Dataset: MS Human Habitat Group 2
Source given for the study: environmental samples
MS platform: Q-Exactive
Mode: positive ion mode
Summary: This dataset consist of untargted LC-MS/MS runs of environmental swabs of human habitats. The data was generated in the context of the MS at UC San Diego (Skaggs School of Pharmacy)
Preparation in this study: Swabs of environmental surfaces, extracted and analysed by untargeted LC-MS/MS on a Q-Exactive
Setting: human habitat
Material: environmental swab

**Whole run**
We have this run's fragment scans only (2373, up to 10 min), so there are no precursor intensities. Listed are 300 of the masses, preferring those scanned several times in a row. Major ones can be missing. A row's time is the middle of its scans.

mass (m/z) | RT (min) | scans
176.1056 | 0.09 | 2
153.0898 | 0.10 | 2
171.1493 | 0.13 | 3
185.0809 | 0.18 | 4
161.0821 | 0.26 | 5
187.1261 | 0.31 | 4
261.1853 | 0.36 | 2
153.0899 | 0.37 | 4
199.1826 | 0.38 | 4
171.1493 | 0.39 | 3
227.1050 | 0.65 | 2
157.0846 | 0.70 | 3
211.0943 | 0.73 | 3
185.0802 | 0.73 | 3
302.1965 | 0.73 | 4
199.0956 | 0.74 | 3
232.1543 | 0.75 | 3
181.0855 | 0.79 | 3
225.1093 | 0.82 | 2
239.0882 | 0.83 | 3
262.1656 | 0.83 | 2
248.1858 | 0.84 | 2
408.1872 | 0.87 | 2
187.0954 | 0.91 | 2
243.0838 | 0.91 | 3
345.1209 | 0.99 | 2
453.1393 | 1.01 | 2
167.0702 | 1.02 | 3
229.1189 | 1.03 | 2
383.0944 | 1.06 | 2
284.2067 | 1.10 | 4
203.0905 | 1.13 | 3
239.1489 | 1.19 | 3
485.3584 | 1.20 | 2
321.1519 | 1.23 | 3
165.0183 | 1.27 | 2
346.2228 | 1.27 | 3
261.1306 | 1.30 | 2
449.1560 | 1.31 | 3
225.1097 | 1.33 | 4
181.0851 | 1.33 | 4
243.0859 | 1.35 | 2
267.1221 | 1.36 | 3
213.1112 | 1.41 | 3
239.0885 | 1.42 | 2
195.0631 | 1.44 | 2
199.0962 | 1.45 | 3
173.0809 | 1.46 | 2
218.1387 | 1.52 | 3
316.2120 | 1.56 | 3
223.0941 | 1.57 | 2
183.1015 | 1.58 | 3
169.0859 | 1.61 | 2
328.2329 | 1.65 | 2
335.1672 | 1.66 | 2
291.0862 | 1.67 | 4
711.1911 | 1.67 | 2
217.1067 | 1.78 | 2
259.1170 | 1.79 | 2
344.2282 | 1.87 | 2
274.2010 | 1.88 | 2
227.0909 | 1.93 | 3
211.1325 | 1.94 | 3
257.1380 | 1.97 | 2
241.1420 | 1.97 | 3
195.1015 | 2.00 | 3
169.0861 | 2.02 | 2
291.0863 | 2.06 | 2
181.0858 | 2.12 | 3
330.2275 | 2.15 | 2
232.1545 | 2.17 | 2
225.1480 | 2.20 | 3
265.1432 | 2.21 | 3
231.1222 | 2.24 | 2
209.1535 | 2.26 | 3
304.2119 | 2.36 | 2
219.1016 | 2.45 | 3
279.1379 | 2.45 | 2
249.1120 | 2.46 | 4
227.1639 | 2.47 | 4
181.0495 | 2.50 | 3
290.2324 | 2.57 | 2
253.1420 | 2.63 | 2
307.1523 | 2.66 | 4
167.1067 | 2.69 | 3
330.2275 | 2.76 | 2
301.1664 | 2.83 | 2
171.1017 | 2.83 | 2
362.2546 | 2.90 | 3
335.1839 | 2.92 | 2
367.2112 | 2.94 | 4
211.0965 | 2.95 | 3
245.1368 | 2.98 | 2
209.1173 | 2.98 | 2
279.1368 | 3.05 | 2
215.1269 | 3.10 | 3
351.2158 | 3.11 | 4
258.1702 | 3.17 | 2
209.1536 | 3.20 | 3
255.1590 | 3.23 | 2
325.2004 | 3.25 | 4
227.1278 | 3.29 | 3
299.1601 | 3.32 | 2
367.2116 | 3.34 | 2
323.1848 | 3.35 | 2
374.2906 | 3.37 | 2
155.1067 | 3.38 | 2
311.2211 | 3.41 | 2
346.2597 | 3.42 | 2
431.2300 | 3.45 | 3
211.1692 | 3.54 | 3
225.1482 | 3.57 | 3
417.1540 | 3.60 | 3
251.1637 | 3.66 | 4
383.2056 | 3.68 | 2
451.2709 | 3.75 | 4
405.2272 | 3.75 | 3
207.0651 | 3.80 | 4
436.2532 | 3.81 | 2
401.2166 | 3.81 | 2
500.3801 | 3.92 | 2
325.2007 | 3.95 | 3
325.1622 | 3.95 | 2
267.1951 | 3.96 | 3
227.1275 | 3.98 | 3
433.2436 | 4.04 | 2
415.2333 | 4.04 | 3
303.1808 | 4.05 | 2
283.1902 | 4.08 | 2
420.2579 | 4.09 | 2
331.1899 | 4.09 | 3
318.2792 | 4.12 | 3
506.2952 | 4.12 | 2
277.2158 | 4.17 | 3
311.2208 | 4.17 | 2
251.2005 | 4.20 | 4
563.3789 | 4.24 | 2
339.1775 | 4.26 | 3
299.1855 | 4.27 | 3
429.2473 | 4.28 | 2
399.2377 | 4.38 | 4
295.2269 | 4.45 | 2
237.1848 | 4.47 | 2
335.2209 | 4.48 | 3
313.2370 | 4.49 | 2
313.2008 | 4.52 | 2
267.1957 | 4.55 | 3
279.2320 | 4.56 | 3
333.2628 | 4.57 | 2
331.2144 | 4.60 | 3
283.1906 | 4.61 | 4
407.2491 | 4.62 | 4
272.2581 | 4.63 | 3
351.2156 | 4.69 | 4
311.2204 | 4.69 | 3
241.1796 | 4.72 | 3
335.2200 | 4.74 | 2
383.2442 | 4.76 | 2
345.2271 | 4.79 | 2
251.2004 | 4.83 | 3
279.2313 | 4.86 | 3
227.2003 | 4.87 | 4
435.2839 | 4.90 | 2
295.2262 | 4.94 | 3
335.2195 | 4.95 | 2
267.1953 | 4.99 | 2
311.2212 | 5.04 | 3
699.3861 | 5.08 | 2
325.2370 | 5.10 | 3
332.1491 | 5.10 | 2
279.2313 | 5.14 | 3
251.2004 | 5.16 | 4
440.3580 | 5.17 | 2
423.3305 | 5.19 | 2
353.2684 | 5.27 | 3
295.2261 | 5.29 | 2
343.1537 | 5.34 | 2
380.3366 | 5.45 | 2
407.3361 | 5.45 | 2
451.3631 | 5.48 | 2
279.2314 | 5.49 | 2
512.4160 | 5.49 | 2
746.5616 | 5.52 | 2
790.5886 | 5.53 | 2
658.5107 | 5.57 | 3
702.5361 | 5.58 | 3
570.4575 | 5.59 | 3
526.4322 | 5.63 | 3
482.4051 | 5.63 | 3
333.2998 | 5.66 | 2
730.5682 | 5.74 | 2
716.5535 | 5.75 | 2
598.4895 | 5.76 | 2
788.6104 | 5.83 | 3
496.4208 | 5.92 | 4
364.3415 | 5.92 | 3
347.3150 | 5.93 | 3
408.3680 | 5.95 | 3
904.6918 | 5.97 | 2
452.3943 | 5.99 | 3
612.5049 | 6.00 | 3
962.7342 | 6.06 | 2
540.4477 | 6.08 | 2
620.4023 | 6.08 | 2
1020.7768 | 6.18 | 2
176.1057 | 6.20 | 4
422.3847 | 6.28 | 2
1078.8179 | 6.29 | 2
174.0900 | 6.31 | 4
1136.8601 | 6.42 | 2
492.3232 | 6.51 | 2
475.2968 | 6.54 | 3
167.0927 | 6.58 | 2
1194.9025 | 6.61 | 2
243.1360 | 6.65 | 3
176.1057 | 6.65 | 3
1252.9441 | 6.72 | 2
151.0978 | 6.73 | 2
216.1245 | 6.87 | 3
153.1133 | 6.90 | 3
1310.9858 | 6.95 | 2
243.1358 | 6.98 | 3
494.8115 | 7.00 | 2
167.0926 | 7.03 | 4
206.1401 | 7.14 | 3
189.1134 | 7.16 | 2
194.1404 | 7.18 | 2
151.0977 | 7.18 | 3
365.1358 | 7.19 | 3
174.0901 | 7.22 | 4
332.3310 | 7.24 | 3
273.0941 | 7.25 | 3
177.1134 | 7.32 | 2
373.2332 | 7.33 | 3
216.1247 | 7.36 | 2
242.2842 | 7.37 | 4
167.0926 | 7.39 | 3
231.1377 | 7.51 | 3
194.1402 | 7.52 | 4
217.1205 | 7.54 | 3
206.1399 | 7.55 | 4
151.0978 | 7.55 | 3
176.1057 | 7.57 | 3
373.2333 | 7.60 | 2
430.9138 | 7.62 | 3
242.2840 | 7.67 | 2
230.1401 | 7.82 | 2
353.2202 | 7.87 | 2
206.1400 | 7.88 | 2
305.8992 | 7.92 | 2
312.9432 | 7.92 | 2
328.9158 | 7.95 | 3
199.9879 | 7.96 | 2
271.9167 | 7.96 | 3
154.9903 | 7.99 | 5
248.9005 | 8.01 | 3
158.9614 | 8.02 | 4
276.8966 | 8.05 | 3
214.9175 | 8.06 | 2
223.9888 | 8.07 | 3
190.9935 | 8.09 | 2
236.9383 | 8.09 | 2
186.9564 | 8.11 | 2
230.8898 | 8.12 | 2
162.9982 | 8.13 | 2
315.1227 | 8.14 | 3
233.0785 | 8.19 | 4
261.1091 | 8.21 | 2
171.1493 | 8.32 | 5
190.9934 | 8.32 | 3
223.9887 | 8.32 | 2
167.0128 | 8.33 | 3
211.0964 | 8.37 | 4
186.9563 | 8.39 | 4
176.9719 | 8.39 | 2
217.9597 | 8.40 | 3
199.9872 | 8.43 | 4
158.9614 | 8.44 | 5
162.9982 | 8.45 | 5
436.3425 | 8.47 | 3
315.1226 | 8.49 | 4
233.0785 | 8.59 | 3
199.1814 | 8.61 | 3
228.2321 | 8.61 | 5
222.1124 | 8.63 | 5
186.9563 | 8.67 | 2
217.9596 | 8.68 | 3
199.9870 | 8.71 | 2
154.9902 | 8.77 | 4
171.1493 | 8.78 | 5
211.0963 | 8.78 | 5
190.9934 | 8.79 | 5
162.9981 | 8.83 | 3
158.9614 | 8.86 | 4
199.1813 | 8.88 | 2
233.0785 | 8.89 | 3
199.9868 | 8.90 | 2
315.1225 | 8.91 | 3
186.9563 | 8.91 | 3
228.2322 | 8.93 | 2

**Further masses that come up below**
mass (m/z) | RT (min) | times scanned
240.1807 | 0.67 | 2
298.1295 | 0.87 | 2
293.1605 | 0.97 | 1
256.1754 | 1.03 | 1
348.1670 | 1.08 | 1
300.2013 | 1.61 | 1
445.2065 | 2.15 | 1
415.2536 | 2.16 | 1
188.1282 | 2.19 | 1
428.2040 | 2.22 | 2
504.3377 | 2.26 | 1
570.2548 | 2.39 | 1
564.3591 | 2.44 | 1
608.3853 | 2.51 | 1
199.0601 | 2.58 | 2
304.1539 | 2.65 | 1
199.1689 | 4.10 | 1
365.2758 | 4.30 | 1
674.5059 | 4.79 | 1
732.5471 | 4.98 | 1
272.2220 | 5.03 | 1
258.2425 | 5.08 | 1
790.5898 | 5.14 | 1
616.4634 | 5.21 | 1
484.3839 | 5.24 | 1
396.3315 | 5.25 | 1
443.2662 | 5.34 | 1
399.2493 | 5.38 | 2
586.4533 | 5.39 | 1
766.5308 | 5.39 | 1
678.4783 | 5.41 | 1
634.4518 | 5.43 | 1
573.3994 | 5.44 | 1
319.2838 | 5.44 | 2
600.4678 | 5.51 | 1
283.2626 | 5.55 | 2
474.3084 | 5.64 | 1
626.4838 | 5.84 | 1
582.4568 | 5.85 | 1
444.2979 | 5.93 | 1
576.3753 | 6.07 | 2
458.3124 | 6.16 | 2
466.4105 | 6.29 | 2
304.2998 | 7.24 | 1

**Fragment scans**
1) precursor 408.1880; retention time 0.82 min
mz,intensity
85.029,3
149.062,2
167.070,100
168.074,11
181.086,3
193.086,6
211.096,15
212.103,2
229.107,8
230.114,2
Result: [M+NH4]+ of C17H26O10; a weak lead is COc1cc(CC(O)CO)cc(OC)c1OC1OC(CO)C(O)C(O)C1O or something close to it. Confidence 0.53.
Peak assignments:
- 167.070 C9H11O3+
- 193.086 C11H13O3+
- 211.096 C11H15O4+
- 229.107 C11H17O5+

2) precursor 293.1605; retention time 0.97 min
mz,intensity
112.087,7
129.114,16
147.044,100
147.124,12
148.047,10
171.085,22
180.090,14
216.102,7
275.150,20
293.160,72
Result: [M+H]+ of C14H20N4O3; a weak lead is N=C(N)NCC(O)CCNC(=O)C=Cc1ccc(O)cc1 or something close to it. Confidence 0.50.
Peak assignments:
- 112.087 C5H10N3+
- 129.114 C5H13N4+
- 147.044 C9H7O2+
- 147.124 C5H15N4O+
- 180.090 C9H12N2O2+•
- 216.102 C13H14NO2+
- 275.150 C14H19N4O2+
- 293.160 C14H21N4O3+ precursor
Chance of each structure for C14H20N4O3 [M+H]+:
- 34% N=C(N)NCC(O)CCNC(=O)C=Cc1ccc(O)cc1
- 16% NC(N)=NCCC(O)CNC(=O)C=Cc1ccc(O)cc1
- 50% something else

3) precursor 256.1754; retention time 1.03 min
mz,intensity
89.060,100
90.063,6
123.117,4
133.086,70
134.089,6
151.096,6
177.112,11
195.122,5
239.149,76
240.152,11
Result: C10H22O6, seen as [M+NH4]+; assigned to pentaethylene glycol, OCCOCCOCCOCCOCCO. Confidence 0.91.
Peak assignments:
- 89.060 C4H9O2+
- 123.117 C9H15+
- 133.086 C6H13O3+
- 151.096 C6H15O4+
- 177.112 C8H17O4+
- 195.122 C8H19O5+
- 239.149 C10H23O6+
Chance of each structure for C10H22O6 [M+NH4]+:
- 91% pentaethylene glycol, OCCOCCOCCOCCOCCO
- 9% something else

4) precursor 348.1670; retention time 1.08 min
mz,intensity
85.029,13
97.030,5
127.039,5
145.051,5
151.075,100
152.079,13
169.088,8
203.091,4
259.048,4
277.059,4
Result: [M+NH4]+ of C15H22O8; a weak lead is COc1cc(CCO)ccc1OC1OC(CO)C(O)C(O)C1O or something close to it. This scan alone may not settle the call. Confidence 0.63.
Peak assignments:
- 85.029 C4H5O2+
- 127.039 C6H7O3+
- 151.075 C9H11O2+
Chance of each structure for C15H22O8 [M+NH4]+:
- 9% COc1cc(CCO)ccc1OC1OC(CO)C(O)C(O)C1O
- 6% COc1cc(CCOC2OC(CO)C(O)C(O)C2O)ccc1O
- 85% something else

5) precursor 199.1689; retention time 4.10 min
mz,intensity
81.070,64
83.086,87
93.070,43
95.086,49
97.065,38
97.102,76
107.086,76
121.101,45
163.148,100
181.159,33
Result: Tentatively 5-Dodecanolide, CCCCCCCC1CCCC(=O)O1 (C12H22O2, [M+H]+). Confidence 0.69.
Peak assignments:
- 81.070 C6H9+
- 83.086 C6H11+
- 93.070 C7H9+
- 95.086 C7H11+
- 97.065 C6H9O+
- 97.102 C7H13+
- 107.086 C8H11+
- 121.101 C9H13+
- 163.148 C12H19+
- 181.159 C12H21O+
Chance of each structure for C12H22O2 [M+H]+:
- 69% 5-Dodecanolide, CCCCCCCC1CCCC(=O)O1
- 5% gamma-Dodecalactone, CCCCCCCCC1CCC(=O)O1
- 5% 7-Hexyloxepan-2-one, CCCCCCC1CCCCC(=O)O1
- 21% something else

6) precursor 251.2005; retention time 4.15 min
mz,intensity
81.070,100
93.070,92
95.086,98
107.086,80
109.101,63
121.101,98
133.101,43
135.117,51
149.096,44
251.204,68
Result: C16H26O2, [M+H]+: Sclareolide or an isomer (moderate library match). O=C1CC2C(C)(CCC3C(C)(C)CCCC32C)O1.
Peak assignments:
- 81.070 C6H9+
- 93.070 C7H9+
- 95.086 C7H11+
- 107.086 C8H11+
- 109.101 C8H13+
- 121.101 C9H13+
- 133.101 C10H13+
- 135.117 C10H15+
- 149.096 C10H13O+

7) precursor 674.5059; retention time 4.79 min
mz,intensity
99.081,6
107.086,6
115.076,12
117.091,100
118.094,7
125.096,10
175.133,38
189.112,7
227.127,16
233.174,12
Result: Tentatively PPG (11), CC(O)COC(C)COC(C)COC(C)COC(C)COC(C)COC(C)COC(C)COC(C)COC(C)COC(C)CO (C33H68O12, [M+NH4]+). Confidence 0.65.
Peak assignments:
- 99.081 C6H11O+
- 107.086 C8H11+
- 115.076 C6H11O2+
- 117.091 C6H13O2+
- 175.133 C9H19O3+
- 189.112 C9H17O4+
- 227.127 C12H19O4+
- 233.174 C12H25O4+
Chance of each structure for C33H68O12 [M+NH4]+:
- 65% PPG (11), CC(O)COC(C)COC(C)COC(C)COC(C)COC(C)COC(C)COC(C)COC(C)COC(C)COC(C)CO
- 35% something else

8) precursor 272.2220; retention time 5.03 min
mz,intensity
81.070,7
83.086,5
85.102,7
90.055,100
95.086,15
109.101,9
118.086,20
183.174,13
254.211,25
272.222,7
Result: C15H29NO3, [M+H]+: CCCCCCCCCCCC(=O)NC(C)C(=O)O or an isomer (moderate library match). Branching and double-bond position are not determined by this spectrum.
Peak assignments:
- 81.070 C6H9+
- 83.086 C6H11+
- 85.102 C6H13+
- 90.055 C3H8NO2+
- 95.086 C7H11+
- 109.101 C8H13+
- 183.174 C12H23O+
- 272.222 C15H30NO3+ precursor

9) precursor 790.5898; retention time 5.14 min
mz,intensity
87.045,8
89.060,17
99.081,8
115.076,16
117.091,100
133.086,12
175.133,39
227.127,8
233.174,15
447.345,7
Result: [M+NH4]+ of C39H80O14, probably CC(O)COC(C)COC(C)COC(C)COC(C)COC(C)COC(C)COC(C)COC(C)COC(C)COC(C)COC(C)COC(C)CO. Confidence 0.72.
Peak assignments:
- 87.045 C4H7O2+
- 89.060 C4H9O2+
- 99.081 C6H11O+
- 115.076 C6H11O2+
- 117.091 C6H13O2+
- 133.086 C6H13O3+
- 175.133 C9H19O3+
- 227.127 C12H19O4+
- 233.174 C12H25O4+
Chance of each structure for C39H80O14 [M+NH4]+:
- 72% CC(O)COC(C)COC(C)COC(C)COC(C)COC(C)COC(C)COC(C)COC(C)COC(C)COC(C)COC(C)COC(C)CO
- 28% something else

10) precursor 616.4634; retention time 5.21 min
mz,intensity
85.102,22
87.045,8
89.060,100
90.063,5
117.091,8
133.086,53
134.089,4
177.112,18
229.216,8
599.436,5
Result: [M+NH4]+ of C30H62O11; a weak lead is CCCCCCCCCCOCCOCCOCCOCCOCCOCCOCCOCCOCCOCCO or something close to it. Confidence 0.52.
Peak assignments:
- 85.102 C6H13+
- 87.045 C4H7O2+
- 89.060 C4H9O2+
- 117.091 C6H13O2+
- 133.086 C6H13O3+
- 177.112 C8H17O4+
- 229.216 C14H29O2+
- 599.436 C30H63O11+
Chance of each structure for C30H62O11 [M+NH4]+:
- 46% CCCCCCCCCCOCCOCCOCCOCCOCCOCCOCCOCCOCCOCCO
- 54% something else

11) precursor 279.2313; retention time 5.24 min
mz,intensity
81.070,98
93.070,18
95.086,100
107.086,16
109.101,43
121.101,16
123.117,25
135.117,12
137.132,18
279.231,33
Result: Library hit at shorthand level: FA 18:3 | C18H30O2 | [M+H]+.
Peak assignments:
- 81.070 C6H9+
- 93.070 C7H9+
- 95.086 C7H11+
- 107.086 C8H11+
- 109.101 C8H13+
- 121.101 C9H13+
- 123.117 C9H15+
- 135.117 C10H15+
- 137.132 C10H17+
- 279.231 C18H31O2+ precursor

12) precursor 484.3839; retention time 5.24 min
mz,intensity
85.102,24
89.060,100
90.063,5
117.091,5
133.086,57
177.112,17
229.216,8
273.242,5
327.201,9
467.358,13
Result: [M+NH4]+ of C24H50O8; a weak lead is CCCCCCCCCCOCCOCCOCCOCCOCCOCCOCCO or something close to it. Confidence 0.53.
Peak assignments:
- 85.102 C6H13+
- 89.060 C4H9O2+
- 117.091 C6H13O2+
- 133.086 C6H13O3+
- 177.112 C8H17O4+
- 229.216 C14H29O2+
- 327.201 C14H31O8+
- 467.358 C24H51O8+
Chance of each structure for C24H50O8 [M+NH4]+:
- 40% CCCCCCCCCCOCCOCCOCCOCCOCCOCCOCCO
- 60% something else

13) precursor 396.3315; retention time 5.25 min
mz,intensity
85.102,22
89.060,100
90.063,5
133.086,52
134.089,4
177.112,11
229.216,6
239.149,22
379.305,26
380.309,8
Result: [M+NH4]+ of C20H42O6; a weak lead is 2-[2-[2-[2-(2-decoxyethoxy)ethoxy]ethoxy]ethoxy]ethanol, CCCCCCCCCCOCCOCCOCCOCCOCCO or something close to it. Confidence 0.52. Class: Organooxygen compounds.
Peak assignments:
- 85.102 C6H13+
- 89.060 C4H9O2+
- 133.086 C6H13O3+
- 177.112 C8H17O4+
- 239.149 C10H23O6+
- 379.305 C20H43O6+
Chance of each structure for C20H42O6 [M+NH4]+:
- 40% 2-[2-[2-[2-(2-decoxyethoxy)ethoxy]ethoxy]ethoxy]ethanol, CCCCCCCCCCOCCOCCOCCOCCOCCO
- 6% CCCCC(C)CCCCOCCOCCOCCOCCOCCO
- 5% CCCCCCC(C)CCOCCOCCOCCOCCOCCO
- 4% CC(C)CCCCCCCOCCOCCOCCOCCOCCO
- 4% CCCCCC(C)CCCOCCOCCOCCOCCOCCO
- 41% something else

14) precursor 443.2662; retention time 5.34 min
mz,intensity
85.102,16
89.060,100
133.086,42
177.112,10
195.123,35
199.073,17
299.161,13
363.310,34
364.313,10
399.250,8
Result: [M+H]+ of C20H42O8S; probably CCCCCCCCCCCCOCCOCCOCCOCCOS(=O)(=O)O or a near isomer. Confidence 0.72.
Peak assignments:
- 85.102 C6H13+
- 89.060 C4H9O2+
- 133.086 C6H13O3+
- 177.112 C8H17O4+
- 195.123 C8H19O5+
- 363.310 C20H43O5+

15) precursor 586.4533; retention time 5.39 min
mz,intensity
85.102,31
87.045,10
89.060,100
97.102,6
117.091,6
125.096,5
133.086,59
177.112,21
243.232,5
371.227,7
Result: [M+NH4]+ of C29H60O10; a weak lead is CCCCCCCCCCCOCCOCCOCCOCCOCCOCCOCCOCCOCCO or something close to it. Confidence 0.59.
Peak assignments:
- 85.102 C6H13+
- 87.045 C4H7O2+
- 89.060 C4H9O2+
- 97.102 C7H13+
- 117.091 C6H13O2+
- 133.086 C6H13O3+
- 177.112 C8H17O4+
- 243.232 C15H31O2+
- 371.227 C16H35O9+

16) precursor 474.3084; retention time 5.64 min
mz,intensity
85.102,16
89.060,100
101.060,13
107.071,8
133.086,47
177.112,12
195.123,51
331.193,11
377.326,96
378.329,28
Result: [M+NH4]+ of C21H44O8S; a weak lead is CCCCCCCCCCCCCOCCOCCOCCOCCOS(=O)(=O)O or something close to it. Confidence 0.61.
Peak assignments:
- 85.102 C6H13+
- 89.060 C4H9O2+
- 101.060 C5H9O2+
- 107.071 C4H11O3+
- 133.086 C6H13O3+
- 177.112 C8H17O4+
- 195.123 C8H19O5+
- 377.326 C21H45O5+

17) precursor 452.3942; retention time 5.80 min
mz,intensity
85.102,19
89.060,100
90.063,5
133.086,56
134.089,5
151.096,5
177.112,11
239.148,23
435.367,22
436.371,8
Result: [M+NH4]+ of C24H50O6; a weak lead is CCCCCCCCCCCCCCOCCOCCOCCOCCOCCO or something close to it. Confidence 0.55.
Peak assignments:
- 85.102 C6H13+
- 151.096 C6H15O4+
- 239.148 C10H23O6+
- 435.367 C24H51O6+

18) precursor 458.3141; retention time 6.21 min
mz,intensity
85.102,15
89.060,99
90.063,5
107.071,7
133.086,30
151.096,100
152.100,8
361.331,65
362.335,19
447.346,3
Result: [M+NH4]+ of C21H44O7S; probably 2-[2-(2-pentadecoxyethoxy)ethoxy]ethyl hydrogen sulfate, CCCCCCCCCCCCCCCOCCOCCOCCOS(=O)(=O)O or a near isomer. Confidence 0.71. Class: Organic sulfuric acids and derivatives.
Peak assignments:
- 85.102 C6H13+
- 89.060 C4H9O2+
- 107.071 C4H11O3+
- 133.086 C6H13O3+
- 151.096 C6H15O4+
- 361.331 C21H45O4+

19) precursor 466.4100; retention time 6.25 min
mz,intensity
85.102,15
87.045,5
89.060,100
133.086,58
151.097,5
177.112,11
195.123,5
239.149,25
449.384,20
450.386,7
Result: [M+NH4]+ of C25H52O6; a weak lead is CCCCCCCCCCCCCCCOCCOCCOCCOCCOCCO or something close to it. Confidence 0.54. Class: Organooxygen compounds.
Peak assignments:
- 85.102 C6H13+
- 87.045 C4H7O2+
- 151.097 C6H15O4+
- 195.123 C8H19O5+
- 239.149 C10H23O6+
- 449.384 C25H53O6+

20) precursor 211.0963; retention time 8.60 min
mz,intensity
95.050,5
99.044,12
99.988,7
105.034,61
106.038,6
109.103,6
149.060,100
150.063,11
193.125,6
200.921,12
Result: Tentatively 2-(2-Hydroxyethoxy)ethyl benzoate, O=C(OCCOCCO)c1ccccc1 (C11H14O4, [M+H]+). Confidence 0.58.
Peak assignments:
- 95.050 C6H7O+
- 99.044 C5H7O2+
- 105.034 C7H5O+
- 149.060 C9H9O2+
Chance of each structure for C11H14O4 [M+H]+:
- 58% 2-(2-Hydroxyethoxy)ethyl benzoate, O=C(OCCOCCO)c1ccccc1
- 42% something else

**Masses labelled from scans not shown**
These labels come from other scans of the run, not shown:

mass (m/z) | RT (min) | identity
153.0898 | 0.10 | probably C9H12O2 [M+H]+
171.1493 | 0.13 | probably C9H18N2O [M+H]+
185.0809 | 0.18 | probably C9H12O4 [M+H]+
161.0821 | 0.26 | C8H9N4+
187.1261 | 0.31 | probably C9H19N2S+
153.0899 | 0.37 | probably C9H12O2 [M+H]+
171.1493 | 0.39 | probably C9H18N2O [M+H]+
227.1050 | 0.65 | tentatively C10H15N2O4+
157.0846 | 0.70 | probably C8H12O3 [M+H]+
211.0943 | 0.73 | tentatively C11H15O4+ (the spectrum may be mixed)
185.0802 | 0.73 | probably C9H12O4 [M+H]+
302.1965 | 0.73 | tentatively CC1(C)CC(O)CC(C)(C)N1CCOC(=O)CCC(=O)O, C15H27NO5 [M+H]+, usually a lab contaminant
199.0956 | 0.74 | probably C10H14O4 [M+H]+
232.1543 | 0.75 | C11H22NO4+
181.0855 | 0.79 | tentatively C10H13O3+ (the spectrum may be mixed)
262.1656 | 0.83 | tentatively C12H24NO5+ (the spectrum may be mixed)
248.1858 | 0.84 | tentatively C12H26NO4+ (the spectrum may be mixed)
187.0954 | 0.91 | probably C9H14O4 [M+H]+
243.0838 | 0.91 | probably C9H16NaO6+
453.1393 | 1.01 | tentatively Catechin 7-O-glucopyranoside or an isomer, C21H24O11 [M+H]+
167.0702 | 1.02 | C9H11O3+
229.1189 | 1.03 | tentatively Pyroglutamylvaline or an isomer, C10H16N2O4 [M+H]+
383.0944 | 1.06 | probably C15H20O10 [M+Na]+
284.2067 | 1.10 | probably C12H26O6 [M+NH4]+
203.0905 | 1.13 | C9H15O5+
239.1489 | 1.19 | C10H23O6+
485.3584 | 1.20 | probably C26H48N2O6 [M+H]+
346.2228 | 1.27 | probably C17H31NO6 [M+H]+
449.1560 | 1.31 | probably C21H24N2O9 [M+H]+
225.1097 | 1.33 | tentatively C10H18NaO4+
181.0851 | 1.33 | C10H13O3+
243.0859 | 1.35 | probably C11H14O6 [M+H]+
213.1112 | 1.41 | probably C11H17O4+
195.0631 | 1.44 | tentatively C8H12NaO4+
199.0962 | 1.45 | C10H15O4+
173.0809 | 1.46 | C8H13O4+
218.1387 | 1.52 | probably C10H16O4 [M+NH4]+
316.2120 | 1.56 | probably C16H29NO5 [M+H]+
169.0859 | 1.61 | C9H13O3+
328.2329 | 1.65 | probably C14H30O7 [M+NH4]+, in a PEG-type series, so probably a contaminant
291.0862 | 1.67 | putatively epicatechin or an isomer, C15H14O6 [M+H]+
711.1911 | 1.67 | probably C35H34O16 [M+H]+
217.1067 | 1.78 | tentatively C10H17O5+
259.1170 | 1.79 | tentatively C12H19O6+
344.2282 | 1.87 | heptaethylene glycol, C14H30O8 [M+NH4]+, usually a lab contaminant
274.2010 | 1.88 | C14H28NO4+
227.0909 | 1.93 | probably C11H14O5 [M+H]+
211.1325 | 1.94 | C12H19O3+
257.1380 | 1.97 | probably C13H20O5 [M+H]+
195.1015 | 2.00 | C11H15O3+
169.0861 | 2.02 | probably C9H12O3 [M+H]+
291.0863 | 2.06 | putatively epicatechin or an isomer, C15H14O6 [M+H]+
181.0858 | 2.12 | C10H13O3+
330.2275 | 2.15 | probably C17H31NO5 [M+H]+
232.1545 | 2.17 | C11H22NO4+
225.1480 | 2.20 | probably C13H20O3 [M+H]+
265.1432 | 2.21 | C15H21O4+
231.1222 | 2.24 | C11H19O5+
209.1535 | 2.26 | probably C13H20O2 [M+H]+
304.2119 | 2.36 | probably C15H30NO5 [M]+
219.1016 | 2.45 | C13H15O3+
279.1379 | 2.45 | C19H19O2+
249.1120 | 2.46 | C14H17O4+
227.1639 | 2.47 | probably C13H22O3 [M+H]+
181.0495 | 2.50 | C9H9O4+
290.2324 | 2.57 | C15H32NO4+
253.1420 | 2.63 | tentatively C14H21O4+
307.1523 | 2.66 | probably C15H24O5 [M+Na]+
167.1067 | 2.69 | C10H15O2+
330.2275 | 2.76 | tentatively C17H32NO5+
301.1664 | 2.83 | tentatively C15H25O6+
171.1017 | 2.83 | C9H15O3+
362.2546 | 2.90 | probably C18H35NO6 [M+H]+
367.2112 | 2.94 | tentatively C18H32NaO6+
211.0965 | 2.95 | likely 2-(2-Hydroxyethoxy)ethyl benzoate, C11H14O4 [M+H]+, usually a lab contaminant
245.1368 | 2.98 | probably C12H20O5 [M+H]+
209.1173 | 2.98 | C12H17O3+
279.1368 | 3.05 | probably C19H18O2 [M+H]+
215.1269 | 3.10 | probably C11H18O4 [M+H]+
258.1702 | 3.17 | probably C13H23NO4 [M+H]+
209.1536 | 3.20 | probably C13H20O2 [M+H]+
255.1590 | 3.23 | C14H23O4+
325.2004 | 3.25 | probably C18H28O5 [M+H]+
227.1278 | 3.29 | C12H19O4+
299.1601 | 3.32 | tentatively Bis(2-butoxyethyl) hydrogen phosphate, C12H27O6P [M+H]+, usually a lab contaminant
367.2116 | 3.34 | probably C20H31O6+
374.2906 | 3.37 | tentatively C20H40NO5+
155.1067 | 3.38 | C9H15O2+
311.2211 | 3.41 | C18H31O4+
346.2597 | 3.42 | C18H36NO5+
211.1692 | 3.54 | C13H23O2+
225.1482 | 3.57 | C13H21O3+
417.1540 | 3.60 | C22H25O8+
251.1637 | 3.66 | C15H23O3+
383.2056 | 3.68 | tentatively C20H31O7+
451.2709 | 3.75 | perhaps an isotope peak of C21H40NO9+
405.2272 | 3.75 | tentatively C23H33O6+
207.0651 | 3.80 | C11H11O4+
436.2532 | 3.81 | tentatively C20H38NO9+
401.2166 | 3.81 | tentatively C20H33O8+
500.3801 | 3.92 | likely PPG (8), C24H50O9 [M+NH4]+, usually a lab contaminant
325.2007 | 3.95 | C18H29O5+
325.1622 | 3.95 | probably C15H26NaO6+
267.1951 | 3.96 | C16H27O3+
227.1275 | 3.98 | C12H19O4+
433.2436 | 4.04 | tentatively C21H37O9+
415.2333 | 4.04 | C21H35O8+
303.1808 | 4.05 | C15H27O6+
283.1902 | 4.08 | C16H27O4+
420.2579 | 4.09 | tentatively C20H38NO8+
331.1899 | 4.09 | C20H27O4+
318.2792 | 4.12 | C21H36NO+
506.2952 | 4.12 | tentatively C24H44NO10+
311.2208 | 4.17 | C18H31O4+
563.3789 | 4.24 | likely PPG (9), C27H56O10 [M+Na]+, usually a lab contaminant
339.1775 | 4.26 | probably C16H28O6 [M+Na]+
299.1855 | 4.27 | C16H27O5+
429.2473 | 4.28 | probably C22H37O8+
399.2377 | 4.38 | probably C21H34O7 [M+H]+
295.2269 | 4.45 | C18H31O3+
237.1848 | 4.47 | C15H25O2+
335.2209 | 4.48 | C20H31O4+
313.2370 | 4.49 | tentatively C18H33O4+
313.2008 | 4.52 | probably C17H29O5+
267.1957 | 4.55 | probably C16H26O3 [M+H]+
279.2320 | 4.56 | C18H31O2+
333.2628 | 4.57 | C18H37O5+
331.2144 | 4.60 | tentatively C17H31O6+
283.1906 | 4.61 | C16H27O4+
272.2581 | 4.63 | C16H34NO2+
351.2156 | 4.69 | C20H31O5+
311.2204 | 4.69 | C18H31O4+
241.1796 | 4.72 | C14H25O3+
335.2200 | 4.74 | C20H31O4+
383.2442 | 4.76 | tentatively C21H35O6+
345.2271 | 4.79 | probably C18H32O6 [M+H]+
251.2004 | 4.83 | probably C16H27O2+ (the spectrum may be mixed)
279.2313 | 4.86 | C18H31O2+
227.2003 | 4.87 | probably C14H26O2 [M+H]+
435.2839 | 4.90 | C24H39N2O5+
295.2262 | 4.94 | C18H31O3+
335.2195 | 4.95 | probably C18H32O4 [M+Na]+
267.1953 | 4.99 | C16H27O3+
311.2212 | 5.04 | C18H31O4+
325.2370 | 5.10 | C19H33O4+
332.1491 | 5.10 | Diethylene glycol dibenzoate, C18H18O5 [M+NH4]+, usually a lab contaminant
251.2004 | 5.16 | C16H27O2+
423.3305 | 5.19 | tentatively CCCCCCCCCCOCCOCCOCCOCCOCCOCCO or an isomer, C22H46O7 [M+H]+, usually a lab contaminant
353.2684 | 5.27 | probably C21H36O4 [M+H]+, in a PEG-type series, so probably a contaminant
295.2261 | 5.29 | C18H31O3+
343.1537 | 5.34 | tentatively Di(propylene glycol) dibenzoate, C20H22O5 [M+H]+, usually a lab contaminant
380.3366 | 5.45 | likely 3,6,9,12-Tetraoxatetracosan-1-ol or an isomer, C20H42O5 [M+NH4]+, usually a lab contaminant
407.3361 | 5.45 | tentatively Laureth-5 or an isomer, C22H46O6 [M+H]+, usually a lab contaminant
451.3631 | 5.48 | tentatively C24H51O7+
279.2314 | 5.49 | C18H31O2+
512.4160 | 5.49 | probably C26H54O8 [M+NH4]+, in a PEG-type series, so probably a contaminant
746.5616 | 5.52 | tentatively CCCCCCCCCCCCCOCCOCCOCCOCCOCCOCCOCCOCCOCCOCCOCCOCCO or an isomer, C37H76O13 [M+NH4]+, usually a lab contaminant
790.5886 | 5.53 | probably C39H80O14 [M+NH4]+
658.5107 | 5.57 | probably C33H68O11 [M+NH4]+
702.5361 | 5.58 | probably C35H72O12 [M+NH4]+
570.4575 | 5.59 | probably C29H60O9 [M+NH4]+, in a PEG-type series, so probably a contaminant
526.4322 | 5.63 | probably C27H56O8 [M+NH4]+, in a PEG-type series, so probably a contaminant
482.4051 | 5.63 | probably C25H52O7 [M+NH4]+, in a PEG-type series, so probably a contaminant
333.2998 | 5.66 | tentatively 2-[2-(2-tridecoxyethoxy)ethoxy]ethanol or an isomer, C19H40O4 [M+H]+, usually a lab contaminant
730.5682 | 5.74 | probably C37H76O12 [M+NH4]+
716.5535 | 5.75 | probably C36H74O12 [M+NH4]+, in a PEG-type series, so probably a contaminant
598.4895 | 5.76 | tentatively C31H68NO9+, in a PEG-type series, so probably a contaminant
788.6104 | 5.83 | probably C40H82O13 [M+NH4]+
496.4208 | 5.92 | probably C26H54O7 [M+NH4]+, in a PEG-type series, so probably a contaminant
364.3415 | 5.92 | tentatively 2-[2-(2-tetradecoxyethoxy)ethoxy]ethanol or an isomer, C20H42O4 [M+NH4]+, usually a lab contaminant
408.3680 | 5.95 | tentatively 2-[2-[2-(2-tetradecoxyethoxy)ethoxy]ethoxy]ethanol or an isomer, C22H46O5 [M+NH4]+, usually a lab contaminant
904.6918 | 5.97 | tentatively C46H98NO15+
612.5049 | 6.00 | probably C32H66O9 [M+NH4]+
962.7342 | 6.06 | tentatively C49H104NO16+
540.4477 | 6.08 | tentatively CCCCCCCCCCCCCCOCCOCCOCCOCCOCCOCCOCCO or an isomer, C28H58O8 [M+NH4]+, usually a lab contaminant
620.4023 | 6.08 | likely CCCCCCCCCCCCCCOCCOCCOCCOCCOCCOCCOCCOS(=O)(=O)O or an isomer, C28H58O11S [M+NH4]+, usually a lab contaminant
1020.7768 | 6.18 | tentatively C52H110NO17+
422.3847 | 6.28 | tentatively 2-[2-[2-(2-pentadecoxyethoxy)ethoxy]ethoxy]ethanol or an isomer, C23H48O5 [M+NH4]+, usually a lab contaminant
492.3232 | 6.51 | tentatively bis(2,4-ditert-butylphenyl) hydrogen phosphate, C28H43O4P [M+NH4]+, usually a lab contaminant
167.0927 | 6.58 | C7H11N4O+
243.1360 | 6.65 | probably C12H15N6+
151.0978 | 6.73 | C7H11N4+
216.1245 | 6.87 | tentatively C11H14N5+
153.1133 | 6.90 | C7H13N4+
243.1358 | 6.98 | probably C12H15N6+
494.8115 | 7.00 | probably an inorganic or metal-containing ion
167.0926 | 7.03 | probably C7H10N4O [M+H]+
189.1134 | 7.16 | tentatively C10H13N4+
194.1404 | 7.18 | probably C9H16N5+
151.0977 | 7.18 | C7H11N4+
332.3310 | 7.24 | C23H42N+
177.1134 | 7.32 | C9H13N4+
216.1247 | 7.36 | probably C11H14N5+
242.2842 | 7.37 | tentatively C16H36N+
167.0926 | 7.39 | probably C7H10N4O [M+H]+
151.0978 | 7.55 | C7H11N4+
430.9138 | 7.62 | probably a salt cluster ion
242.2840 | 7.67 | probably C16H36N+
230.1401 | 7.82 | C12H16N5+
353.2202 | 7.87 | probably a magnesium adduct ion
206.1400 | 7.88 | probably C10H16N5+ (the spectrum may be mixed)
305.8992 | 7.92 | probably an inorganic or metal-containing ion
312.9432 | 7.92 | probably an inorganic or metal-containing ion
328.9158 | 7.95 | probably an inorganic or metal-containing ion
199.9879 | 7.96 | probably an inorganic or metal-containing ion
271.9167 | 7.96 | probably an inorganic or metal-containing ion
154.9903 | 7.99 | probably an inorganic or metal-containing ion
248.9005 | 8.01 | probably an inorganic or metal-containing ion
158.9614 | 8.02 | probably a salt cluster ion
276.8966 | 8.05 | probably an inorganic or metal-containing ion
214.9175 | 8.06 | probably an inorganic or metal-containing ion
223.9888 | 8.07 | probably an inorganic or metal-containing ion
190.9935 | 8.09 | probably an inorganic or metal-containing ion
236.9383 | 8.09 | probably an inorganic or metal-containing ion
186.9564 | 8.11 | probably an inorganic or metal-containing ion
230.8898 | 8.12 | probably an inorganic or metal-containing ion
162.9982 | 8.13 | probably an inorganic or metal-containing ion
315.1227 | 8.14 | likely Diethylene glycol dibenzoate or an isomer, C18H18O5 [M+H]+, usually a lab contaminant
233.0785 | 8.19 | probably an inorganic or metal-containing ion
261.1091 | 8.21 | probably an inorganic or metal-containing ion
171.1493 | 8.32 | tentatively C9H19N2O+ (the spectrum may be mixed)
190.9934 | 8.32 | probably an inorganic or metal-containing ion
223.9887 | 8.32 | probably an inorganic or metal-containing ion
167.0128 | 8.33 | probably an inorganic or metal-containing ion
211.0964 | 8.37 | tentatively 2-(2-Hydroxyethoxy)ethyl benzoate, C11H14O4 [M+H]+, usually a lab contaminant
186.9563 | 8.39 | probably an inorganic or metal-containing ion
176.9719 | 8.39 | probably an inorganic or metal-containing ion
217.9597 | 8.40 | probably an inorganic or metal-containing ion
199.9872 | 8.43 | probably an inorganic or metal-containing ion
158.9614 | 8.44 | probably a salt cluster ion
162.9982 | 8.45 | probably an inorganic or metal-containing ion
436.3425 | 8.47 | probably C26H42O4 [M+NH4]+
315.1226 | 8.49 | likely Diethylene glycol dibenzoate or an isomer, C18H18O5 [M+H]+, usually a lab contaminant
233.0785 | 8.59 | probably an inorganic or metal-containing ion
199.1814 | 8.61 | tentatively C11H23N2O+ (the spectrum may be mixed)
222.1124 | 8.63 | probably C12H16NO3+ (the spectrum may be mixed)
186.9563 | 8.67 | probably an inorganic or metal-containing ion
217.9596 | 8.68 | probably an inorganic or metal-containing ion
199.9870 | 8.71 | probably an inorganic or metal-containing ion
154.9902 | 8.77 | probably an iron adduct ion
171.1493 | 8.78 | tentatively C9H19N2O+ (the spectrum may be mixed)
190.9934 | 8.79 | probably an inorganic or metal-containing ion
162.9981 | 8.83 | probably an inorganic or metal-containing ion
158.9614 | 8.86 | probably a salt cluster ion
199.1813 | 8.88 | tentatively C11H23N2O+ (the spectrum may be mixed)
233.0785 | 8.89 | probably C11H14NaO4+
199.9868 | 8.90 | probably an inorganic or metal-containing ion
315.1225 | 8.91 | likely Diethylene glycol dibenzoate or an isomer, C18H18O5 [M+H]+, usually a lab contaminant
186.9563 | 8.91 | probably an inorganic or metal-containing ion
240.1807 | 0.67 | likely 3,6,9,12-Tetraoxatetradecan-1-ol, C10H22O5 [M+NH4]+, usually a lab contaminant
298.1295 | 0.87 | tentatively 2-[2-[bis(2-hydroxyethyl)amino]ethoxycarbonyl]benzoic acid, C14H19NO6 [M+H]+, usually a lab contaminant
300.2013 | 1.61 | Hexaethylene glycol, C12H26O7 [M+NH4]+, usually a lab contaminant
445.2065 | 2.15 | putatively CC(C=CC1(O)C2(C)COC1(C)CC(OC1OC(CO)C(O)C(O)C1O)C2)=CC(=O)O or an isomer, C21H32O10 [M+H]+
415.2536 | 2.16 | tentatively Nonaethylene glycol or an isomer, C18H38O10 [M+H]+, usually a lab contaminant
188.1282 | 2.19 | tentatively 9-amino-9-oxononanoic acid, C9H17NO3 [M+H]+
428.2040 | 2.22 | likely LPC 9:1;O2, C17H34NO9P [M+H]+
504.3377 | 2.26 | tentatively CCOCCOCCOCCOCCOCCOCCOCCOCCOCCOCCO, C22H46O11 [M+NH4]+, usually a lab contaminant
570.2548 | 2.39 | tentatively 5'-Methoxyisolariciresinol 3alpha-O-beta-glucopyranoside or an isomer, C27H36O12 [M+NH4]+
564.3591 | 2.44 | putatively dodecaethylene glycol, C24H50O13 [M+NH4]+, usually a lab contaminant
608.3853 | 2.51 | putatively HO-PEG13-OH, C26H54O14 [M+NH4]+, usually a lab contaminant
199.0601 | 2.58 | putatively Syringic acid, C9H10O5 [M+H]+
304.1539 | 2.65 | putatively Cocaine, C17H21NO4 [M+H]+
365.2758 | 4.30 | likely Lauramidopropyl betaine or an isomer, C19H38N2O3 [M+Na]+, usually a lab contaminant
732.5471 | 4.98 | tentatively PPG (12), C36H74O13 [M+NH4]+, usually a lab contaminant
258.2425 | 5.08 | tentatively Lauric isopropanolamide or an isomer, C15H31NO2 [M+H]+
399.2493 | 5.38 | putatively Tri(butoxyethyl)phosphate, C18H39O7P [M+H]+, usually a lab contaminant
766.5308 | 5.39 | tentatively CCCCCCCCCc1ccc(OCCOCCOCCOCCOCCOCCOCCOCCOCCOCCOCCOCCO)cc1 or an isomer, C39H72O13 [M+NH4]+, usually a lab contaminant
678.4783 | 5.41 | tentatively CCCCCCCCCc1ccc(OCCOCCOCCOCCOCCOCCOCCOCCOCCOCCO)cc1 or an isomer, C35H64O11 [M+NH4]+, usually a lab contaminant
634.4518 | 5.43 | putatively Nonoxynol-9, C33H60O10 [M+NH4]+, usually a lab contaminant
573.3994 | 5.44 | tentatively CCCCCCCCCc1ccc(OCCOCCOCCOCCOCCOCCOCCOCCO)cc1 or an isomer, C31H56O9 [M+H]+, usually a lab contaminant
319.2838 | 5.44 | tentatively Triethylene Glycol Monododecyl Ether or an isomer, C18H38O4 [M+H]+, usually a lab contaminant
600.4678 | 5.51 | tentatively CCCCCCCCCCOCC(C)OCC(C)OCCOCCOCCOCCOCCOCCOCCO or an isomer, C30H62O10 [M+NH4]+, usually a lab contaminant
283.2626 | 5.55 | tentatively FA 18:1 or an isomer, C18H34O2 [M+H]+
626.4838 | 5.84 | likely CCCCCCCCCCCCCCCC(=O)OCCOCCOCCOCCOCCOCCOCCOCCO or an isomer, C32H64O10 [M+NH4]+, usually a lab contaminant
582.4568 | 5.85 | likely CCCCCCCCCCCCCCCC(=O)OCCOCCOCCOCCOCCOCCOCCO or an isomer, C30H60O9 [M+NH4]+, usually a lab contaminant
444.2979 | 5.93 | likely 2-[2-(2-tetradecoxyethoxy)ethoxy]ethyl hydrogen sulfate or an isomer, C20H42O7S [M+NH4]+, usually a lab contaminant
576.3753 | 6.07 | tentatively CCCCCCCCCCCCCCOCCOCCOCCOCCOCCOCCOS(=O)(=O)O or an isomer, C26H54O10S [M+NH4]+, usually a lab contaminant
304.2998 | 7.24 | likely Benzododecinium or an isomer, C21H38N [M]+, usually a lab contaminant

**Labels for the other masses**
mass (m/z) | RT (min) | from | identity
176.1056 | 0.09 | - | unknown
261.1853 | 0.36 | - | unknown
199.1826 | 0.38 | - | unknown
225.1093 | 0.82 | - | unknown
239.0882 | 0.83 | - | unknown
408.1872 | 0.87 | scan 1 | tentatively COc1cc(CC(O)CO)cc(OC)c1OC1OC(CO)C(O)C(O)C1O or an isomer, C17H26O10 [M+NH4]+
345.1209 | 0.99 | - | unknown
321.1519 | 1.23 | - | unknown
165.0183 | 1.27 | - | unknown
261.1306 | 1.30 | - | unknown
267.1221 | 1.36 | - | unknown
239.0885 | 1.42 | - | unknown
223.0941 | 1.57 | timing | probably [M+Na]+ of the molecule that gives 218.1387 (C10H16O4)
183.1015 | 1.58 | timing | probably [M+H-H2O]+ of the molecule that gives 218.1387 (C10H16O4)
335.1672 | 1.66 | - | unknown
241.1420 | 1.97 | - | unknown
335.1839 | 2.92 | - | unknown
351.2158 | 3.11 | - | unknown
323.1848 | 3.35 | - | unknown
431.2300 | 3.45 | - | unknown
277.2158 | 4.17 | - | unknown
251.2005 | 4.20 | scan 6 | tentatively Sclareolide or an isomer, C16H26O2 [M+H]+
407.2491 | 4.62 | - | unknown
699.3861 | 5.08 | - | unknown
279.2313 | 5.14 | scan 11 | putatively FA 18:3, C18H30O2 [M+H]+
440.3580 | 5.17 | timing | probably [M+NH4]+ of the molecule that gives 423.3305 (tentatively CCCCCCCCCCOCCOCCOCCOCCOCCOCCO or an isomer), usually a lab contaminant
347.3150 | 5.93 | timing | probably [M+H]+ of the molecule that gives 364.3415 (tentatively 2-[2-(2-tetradecoxyethoxy)ethoxy]ethanol or an isomer), usually a lab contaminant
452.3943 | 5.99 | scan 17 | tentatively CCCCCCCCCCCCCCOCCOCCOCCOCCOCCO or an isomer, C24H50O6 [M+NH4]+, usually a lab contaminant
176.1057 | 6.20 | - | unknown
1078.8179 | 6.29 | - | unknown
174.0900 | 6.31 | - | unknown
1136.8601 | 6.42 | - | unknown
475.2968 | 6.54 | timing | probably [M+H]+ of the molecule that gives 492.3232 (C28H43O4P), usually a lab contaminant
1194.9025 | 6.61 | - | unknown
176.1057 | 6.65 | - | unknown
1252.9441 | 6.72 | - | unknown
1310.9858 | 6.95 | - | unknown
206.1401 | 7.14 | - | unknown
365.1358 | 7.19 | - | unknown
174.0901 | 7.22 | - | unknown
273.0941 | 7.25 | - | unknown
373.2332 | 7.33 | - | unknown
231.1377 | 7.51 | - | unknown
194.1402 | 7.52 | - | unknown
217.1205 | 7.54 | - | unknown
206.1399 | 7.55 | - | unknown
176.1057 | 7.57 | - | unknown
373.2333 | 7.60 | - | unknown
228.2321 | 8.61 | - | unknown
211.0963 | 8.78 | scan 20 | tentatively 2-(2-Hydroxyethoxy)ethyl benzoate, C11H14O4 [M+H]+, usually a lab contaminant
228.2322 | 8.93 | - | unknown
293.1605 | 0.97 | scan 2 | tentatively N=C(N)NCC(O)CCNC(=O)C=Cc1ccc(O)cc1 or an isomer, C14H20N4O3 [M+H]+
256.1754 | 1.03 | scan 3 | pentaethylene glycol, C10H22O6 [M+NH4]+, usually a lab contaminant
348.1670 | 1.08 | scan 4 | tentatively COc1cc(CCO)ccc1OC1OC(CO)C(O)C(O)C1O or an isomer, C15H22O8 [M+NH4]+
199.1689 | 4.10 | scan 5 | tentatively 5-Dodecanolide, C12H22O2 [M+H]+
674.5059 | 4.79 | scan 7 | tentatively PPG (11), C33H68O12 [M+NH4]+, usually a lab contaminant
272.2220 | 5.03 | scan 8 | tentatively CCCCCCCCCCCC(=O)NC(C)C(=O)O or an isomer, C15H29NO3 [M+H]+
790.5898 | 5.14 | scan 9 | likely CC(O)COC(C)COC(C)COC(C)COC(C)COC(C)COC(C)COC(C)COC(C)COC(C)COC(C)COC(C)COC(C)CO, C39H80O14 [M+NH4]+, usually a lab contaminant
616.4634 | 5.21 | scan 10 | tentatively CCCCCCCCCCOCCOCCOCCOCCOCCOCCOCCOCCOCCOCCO or an isomer, C30H62O11 [M+NH4]+, usually a lab contaminant
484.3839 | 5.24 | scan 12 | tentatively CCCCCCCCCCOCCOCCOCCOCCOCCOCCOCCO or an isomer, C24H50O8 [M+NH4]+, usually a lab contaminant
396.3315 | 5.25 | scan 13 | tentatively 2-[2-[2-[2-(2-decoxyethoxy)ethoxy]ethoxy]ethoxy]ethanol or an isomer, C20H42O6 [M+NH4]+, usually a lab contaminant
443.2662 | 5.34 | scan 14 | likely CCCCCCCCCCCCOCCOCCOCCOCCOS(=O)(=O)O or an isomer, C20H42O8S [M+H]+, usually a lab contaminant
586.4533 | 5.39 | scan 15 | tentatively CCCCCCCCCCCOCCOCCOCCOCCOCCOCCOCCOCCOCCO or an isomer, C29H60O10 [M+NH4]+, usually a lab contaminant
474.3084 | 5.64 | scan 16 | tentatively CCCCCCCCCCCCCOCCOCCOCCOCCOS(=O)(=O)O or an isomer, C21H44O8S [M+NH4]+, usually a lab contaminant
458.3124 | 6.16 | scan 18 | likely 2-[2-(2-pentadecoxyethoxy)ethoxy]ethyl hydrogen sulfate or an isomer, C21H44O7S [M+NH4]+, usually a lab contaminant
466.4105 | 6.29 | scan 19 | tentatively CCCCCCCCCCCCCCCOCCOCCOCCOCCOCCO or an isomer, C25H52O6 [M+NH4]+, usually a lab contaminant

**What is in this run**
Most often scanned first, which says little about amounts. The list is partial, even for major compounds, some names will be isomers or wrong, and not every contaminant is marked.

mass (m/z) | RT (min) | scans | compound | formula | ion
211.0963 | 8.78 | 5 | tentatively 2-(2-Hydroxyethoxy)ethyl benzoate, usually a lab contaminant | C11H14O4 | [M+H]+
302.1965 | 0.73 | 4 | tentatively CC1(C)CC(O)CC(C)(C)N1CCOC(=O)CCC(=O)O, usually a lab contaminant | C15H27NO5 | [M+H]+
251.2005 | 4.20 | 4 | tentatively Sclareolide or an isomer | C16H26O2 | [M+H]+
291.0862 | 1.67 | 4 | putatively epicatechin or an isomer | C15H14O6 | [M+H]+
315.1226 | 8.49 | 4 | likely Diethylene glycol dibenzoate or an isomer, usually a lab contaminant | C18H18O5 | [M+H]+
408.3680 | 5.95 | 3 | tentatively 2-[2-[2-(2-tetradecoxyethoxy)ethoxy]ethoxy]ethanol or an isomer, usually a lab contaminant | C22H46O5 | [M+NH4]+
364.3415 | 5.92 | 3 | tentatively 2-[2-(2-tetradecoxyethoxy)ethoxy]ethanol or an isomer, usually a lab contaminant | C20H42O4 | [M+NH4]+
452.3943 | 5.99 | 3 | tentatively CCCCCCCCCCCCCCOCCOCCOCCOCCOCCO or an isomer, usually a lab contaminant | C24H50O6 | [M+NH4]+
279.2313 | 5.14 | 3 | putatively FA 18:3 | C18H30O2 | [M+H]+
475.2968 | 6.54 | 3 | tentatively bis(2,4-ditert-butylphenyl) hydrogen phosphate, usually a lab contaminant | C28H43O4P | probably [M+H]+
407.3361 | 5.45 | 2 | tentatively Laureth-5 or an isomer, usually a lab contaminant | C22H46O6 | [M+H]+
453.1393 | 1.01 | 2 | tentatively Catechin 7-O-glucopyranoside or an isomer | C21H24O11 | [M+H]+
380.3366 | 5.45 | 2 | likely 3,6,9,12-Tetraoxatetracosan-1-ol or an isomer, usually a lab contaminant | C20H42O5 | [M+NH4]+
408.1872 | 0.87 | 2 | tentatively COc1cc(CC(O)CO)cc(OC)c1OC1OC(CO)C(O)C(O)C1O or an isomer | C17H26O10 | [M+NH4]+
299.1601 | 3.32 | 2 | tentatively Bis(2-butoxyethyl) hydrogen phosphate, usually a lab contaminant | C12H27O6P | [M+H]+
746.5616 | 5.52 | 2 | tentatively CCCCCCCCCCCCCOCCOCCOCCOCCOCCOCCOCCOCCOCCOCCOCCOCCO or an isomer, usually a lab contaminant | C37H76O13 | [M+NH4]+
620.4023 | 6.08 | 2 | likely CCCCCCCCCCCCCCOCCOCCOCCOCCOCCOCCOCCOS(=O)(=O)O or an isomer, usually a lab contaminant | C28H58O11S | [M+NH4]+
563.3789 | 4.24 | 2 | likely PPG (9), usually a lab contaminant | C27H56O10 | [M+Na]+
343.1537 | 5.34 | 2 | tentatively Di(propylene glycol) dibenzoate, usually a lab contaminant | C20H22O5 | [M+H]+
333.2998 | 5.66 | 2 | tentatively 2-[2-(2-tridecoxyethoxy)ethoxy]ethanol or an isomer, usually a lab contaminant | C19H40O4 | [M+H]+
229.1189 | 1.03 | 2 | tentatively Pyroglutamylvaline or an isomer | C10H16N2O4 | [M+H]+
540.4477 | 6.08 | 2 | tentatively CCCCCCCCCCCCCCOCCOCCOCCOCCOCCOCCOCCO or an isomer, usually a lab contaminant | C28H58O8 | [M+NH4]+
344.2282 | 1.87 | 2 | heptaethylene glycol, usually a lab contaminant | C14H30O8 | [M+NH4]+
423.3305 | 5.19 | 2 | tentatively CCCCCCCCCCOCCOCCOCCOCCOCCOCCO or an isomer, usually a lab contaminant | C22H46O7 | [M+H]+
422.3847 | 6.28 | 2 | tentatively 2-[2-[2-(2-pentadecoxyethoxy)ethoxy]ethoxy]ethanol or an isomer, usually a lab contaminant | C23H48O5 | [M+NH4]+
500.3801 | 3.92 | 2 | likely PPG (8), usually a lab contaminant | C24H50O9 | [M+NH4]+
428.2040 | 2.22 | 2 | likely LPC 9:1;O2 | C17H34NO9P | [M+H]+
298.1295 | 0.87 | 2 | tentatively 2-[2-[bis(2-hydroxyethyl)amino]ethoxycarbonyl]benzoic acid, usually a lab contaminant | C14H19NO6 | [M+H]+
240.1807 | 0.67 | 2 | likely 3,6,9,12-Tetraoxatetradecan-1-ol, usually a lab contaminant | C10H22O5 | [M+NH4]+
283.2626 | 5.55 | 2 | tentatively FA 18:1 or an isomer | C18H34O2 | [M+H]+
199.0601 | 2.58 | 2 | putatively Syringic acid | C9H10O5 | [M+H]+
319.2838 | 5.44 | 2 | tentatively Triethylene Glycol Monododecyl Ether or an isomer, usually a lab contaminant | C18H38O4 | [M+H]+
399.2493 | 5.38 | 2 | putatively Tri(butoxyethyl)phosphate, usually a lab contaminant | C18H39O7P | [M+H]+
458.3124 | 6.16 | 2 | likely 2-[2-(2-pentadecoxyethoxy)ethoxy]ethyl hydrogen sulfate or an isomer, usually a lab contaminant | C21H44O7S | [M+NH4]+
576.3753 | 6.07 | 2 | tentatively CCCCCCCCCCCCCCOCCOCCOCCOCCOCCOCCOS(=O)(=O)O or an isomer, usually a lab contaminant | C26H54O10S | [M+NH4]+
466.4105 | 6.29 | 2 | tentatively CCCCCCCCCCCCCCCOCCOCCOCCOCCOCCO or an isomer, usually a lab contaminant | C25H52O6 | [M+NH4]+
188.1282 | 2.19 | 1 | tentatively 9-amino-9-oxononanoic acid | C9H17NO3 | [M+H]+
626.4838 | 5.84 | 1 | likely CCCCCCCCCCCCCCCC(=O)OCCOCCOCCOCCOCCOCCOCCOCCO or an isomer, usually a lab contaminant | C32H64O10 | [M+NH4]+
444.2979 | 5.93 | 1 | likely 2-[2-(2-tetradecoxyethoxy)ethoxy]ethyl hydrogen sulfate or an isomer, usually a lab contaminant | C20H42O7S | [M+NH4]+
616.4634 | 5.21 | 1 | tentatively CCCCCCCCCCOCCOCCOCCOCCOCCOCCOCCOCCOCCOCCO or an isomer, usually a lab contaminant | C30H62O11 | [M+NH4]+
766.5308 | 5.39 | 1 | tentatively CCCCCCCCCc1ccc(OCCOCCOCCOCCOCCOCCOCCOCCOCCOCCOCCOCCO)cc1 or an isomer, usually a lab contaminant | C39H72O13 | [M+NH4]+
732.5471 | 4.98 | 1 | tentatively PPG (12), usually a lab contaminant | C36H74O13 | [M+NH4]+
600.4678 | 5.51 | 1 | tentatively CCCCCCCCCCOCC(C)OCC(C)OCCOCCOCCOCCOCCOCCOCCO or an isomer, usually a lab contaminant | C30H62O10 | [M+NH4]+
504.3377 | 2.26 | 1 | tentatively CCOCCOCCOCCOCCOCCOCCOCCOCCOCCOCCO, usually a lab contaminant | C22H46O11 | [M+NH4]+
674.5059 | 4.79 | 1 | tentatively PPG (11), usually a lab contaminant | C33H68O12 | [M+NH4]+
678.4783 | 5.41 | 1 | tentatively CCCCCCCCCc1ccc(OCCOCCOCCOCCOCCOCCOCCOCCOCCOCCO)cc1 or an isomer, usually a lab contaminant | C35H64O11 | [M+NH4]+
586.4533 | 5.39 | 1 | tentatively CCCCCCCCCCCOCCOCCOCCOCCOCCOCCOCCOCCOCCO or an isomer, usually a lab contaminant | C29H60O10 | [M+NH4]+
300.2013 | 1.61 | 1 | Hexaethylene glycol, usually a lab contaminant | C12H26O7 | [M+NH4]+
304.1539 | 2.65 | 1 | putatively Cocaine | C17H21NO4 | [M+H]+
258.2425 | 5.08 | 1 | tentatively Lauric isopropanolamide or an isomer | C15H31NO2 | [M+H]+
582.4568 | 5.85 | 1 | likely CCCCCCCCCCCCCCCC(=O)OCCOCCOCCOCCOCCOCCOCCO or an isomer, usually a lab contaminant | C30H60O9 | [M+NH4]+
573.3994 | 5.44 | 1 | tentatively CCCCCCCCCc1ccc(OCCOCCOCCOCCOCCOCCOCCOCCO)cc1 or an isomer, usually a lab contaminant | C31H56O9 | [M+H]+
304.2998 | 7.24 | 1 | likely Benzododecinium or an isomer, usually a lab contaminant | C21H38N | [M]+
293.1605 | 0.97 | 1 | tentatively N=C(N)NCC(O)CCNC(=O)C=Cc1ccc(O)cc1 or an isomer | C14H20N4O3 | [M+H]+
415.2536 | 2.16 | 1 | tentatively Nonaethylene glycol or an isomer, usually a lab contaminant | C18H38O10 | [M+H]+
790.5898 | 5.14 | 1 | likely CC(O)COC(C)COC(C)COC(C)COC(C)COC(C)COC(C)COC(C)COC(C)COC(C)COC(C)COC(C)COC(C)CO, usually a lab contaminant | C39H80O14 | [M+NH4]+
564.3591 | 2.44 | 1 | putatively dodecaethylene glycol, usually a lab contaminant | C24H50O13 | [M+NH4]+
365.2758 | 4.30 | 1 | likely Lauramidopropyl betaine or an isomer, usually a lab contaminant | C19H38N2O3 | [M+Na]+
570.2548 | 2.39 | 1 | tentatively 5'-Methoxyisolariciresinol 3alpha-O-beta-glucopyranoside or an isomer | C27H36O12 | [M+NH4]+
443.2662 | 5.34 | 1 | likely CCCCCCCCCCCCOCCOCCOCCOCCOS(=O)(=O)O or an isomer, usually a lab contaminant | C20H42O8S | [M+H]+
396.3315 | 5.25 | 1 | tentatively 2-[2-[2-[2-(2-decoxyethoxy)ethoxy]ethoxy]ethoxy]ethanol or an isomer, usually a lab contaminant | C20H42O6 | [M+NH4]+
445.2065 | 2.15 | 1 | putatively CC(C=CC1(O)C2(C)COC1(C)CC(OC1OC(CO)C(O)C(O)C1O)C2)=CC(=O)O or an isomer | C21H32O10 | [M+H]+
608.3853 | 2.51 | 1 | putatively HO-PEG13-OH, usually a lab contaminant | C26H54O14 | [M+NH4]+
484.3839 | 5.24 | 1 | tentatively CCCCCCCCCCOCCOCCOCCOCCOCCOCCOCCO or an isomer, usually a lab contaminant | C24H50O8 | [M+NH4]+
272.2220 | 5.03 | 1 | tentatively CCCCCCCCCCCC(=O)NC(C)C(=O)O or an isomer | C15H29NO3 | [M+H]+
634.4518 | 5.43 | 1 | putatively Nonoxynol-9, usually a lab contaminant | C33H60O10 | [M+NH4]+
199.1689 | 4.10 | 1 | tentatively 5-Dodecanolide | C12H22O2 | [M+H]+
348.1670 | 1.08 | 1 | tentatively COc1cc(CCO)ccc1OC1OC(CO)C(O)C(O)C1O or an isomer | C15H22O8 | [M+NH4]+
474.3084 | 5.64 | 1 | tentatively CCCCCCCCCCCCCOCCOCCOCCOCCOS(=O)(=O)O or an isomer, usually a lab contaminant | C21H44O8S | [M+NH4]+
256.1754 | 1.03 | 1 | pentaethylene glycol, usually a lab contaminant | C10H22O6 | [M+NH4]+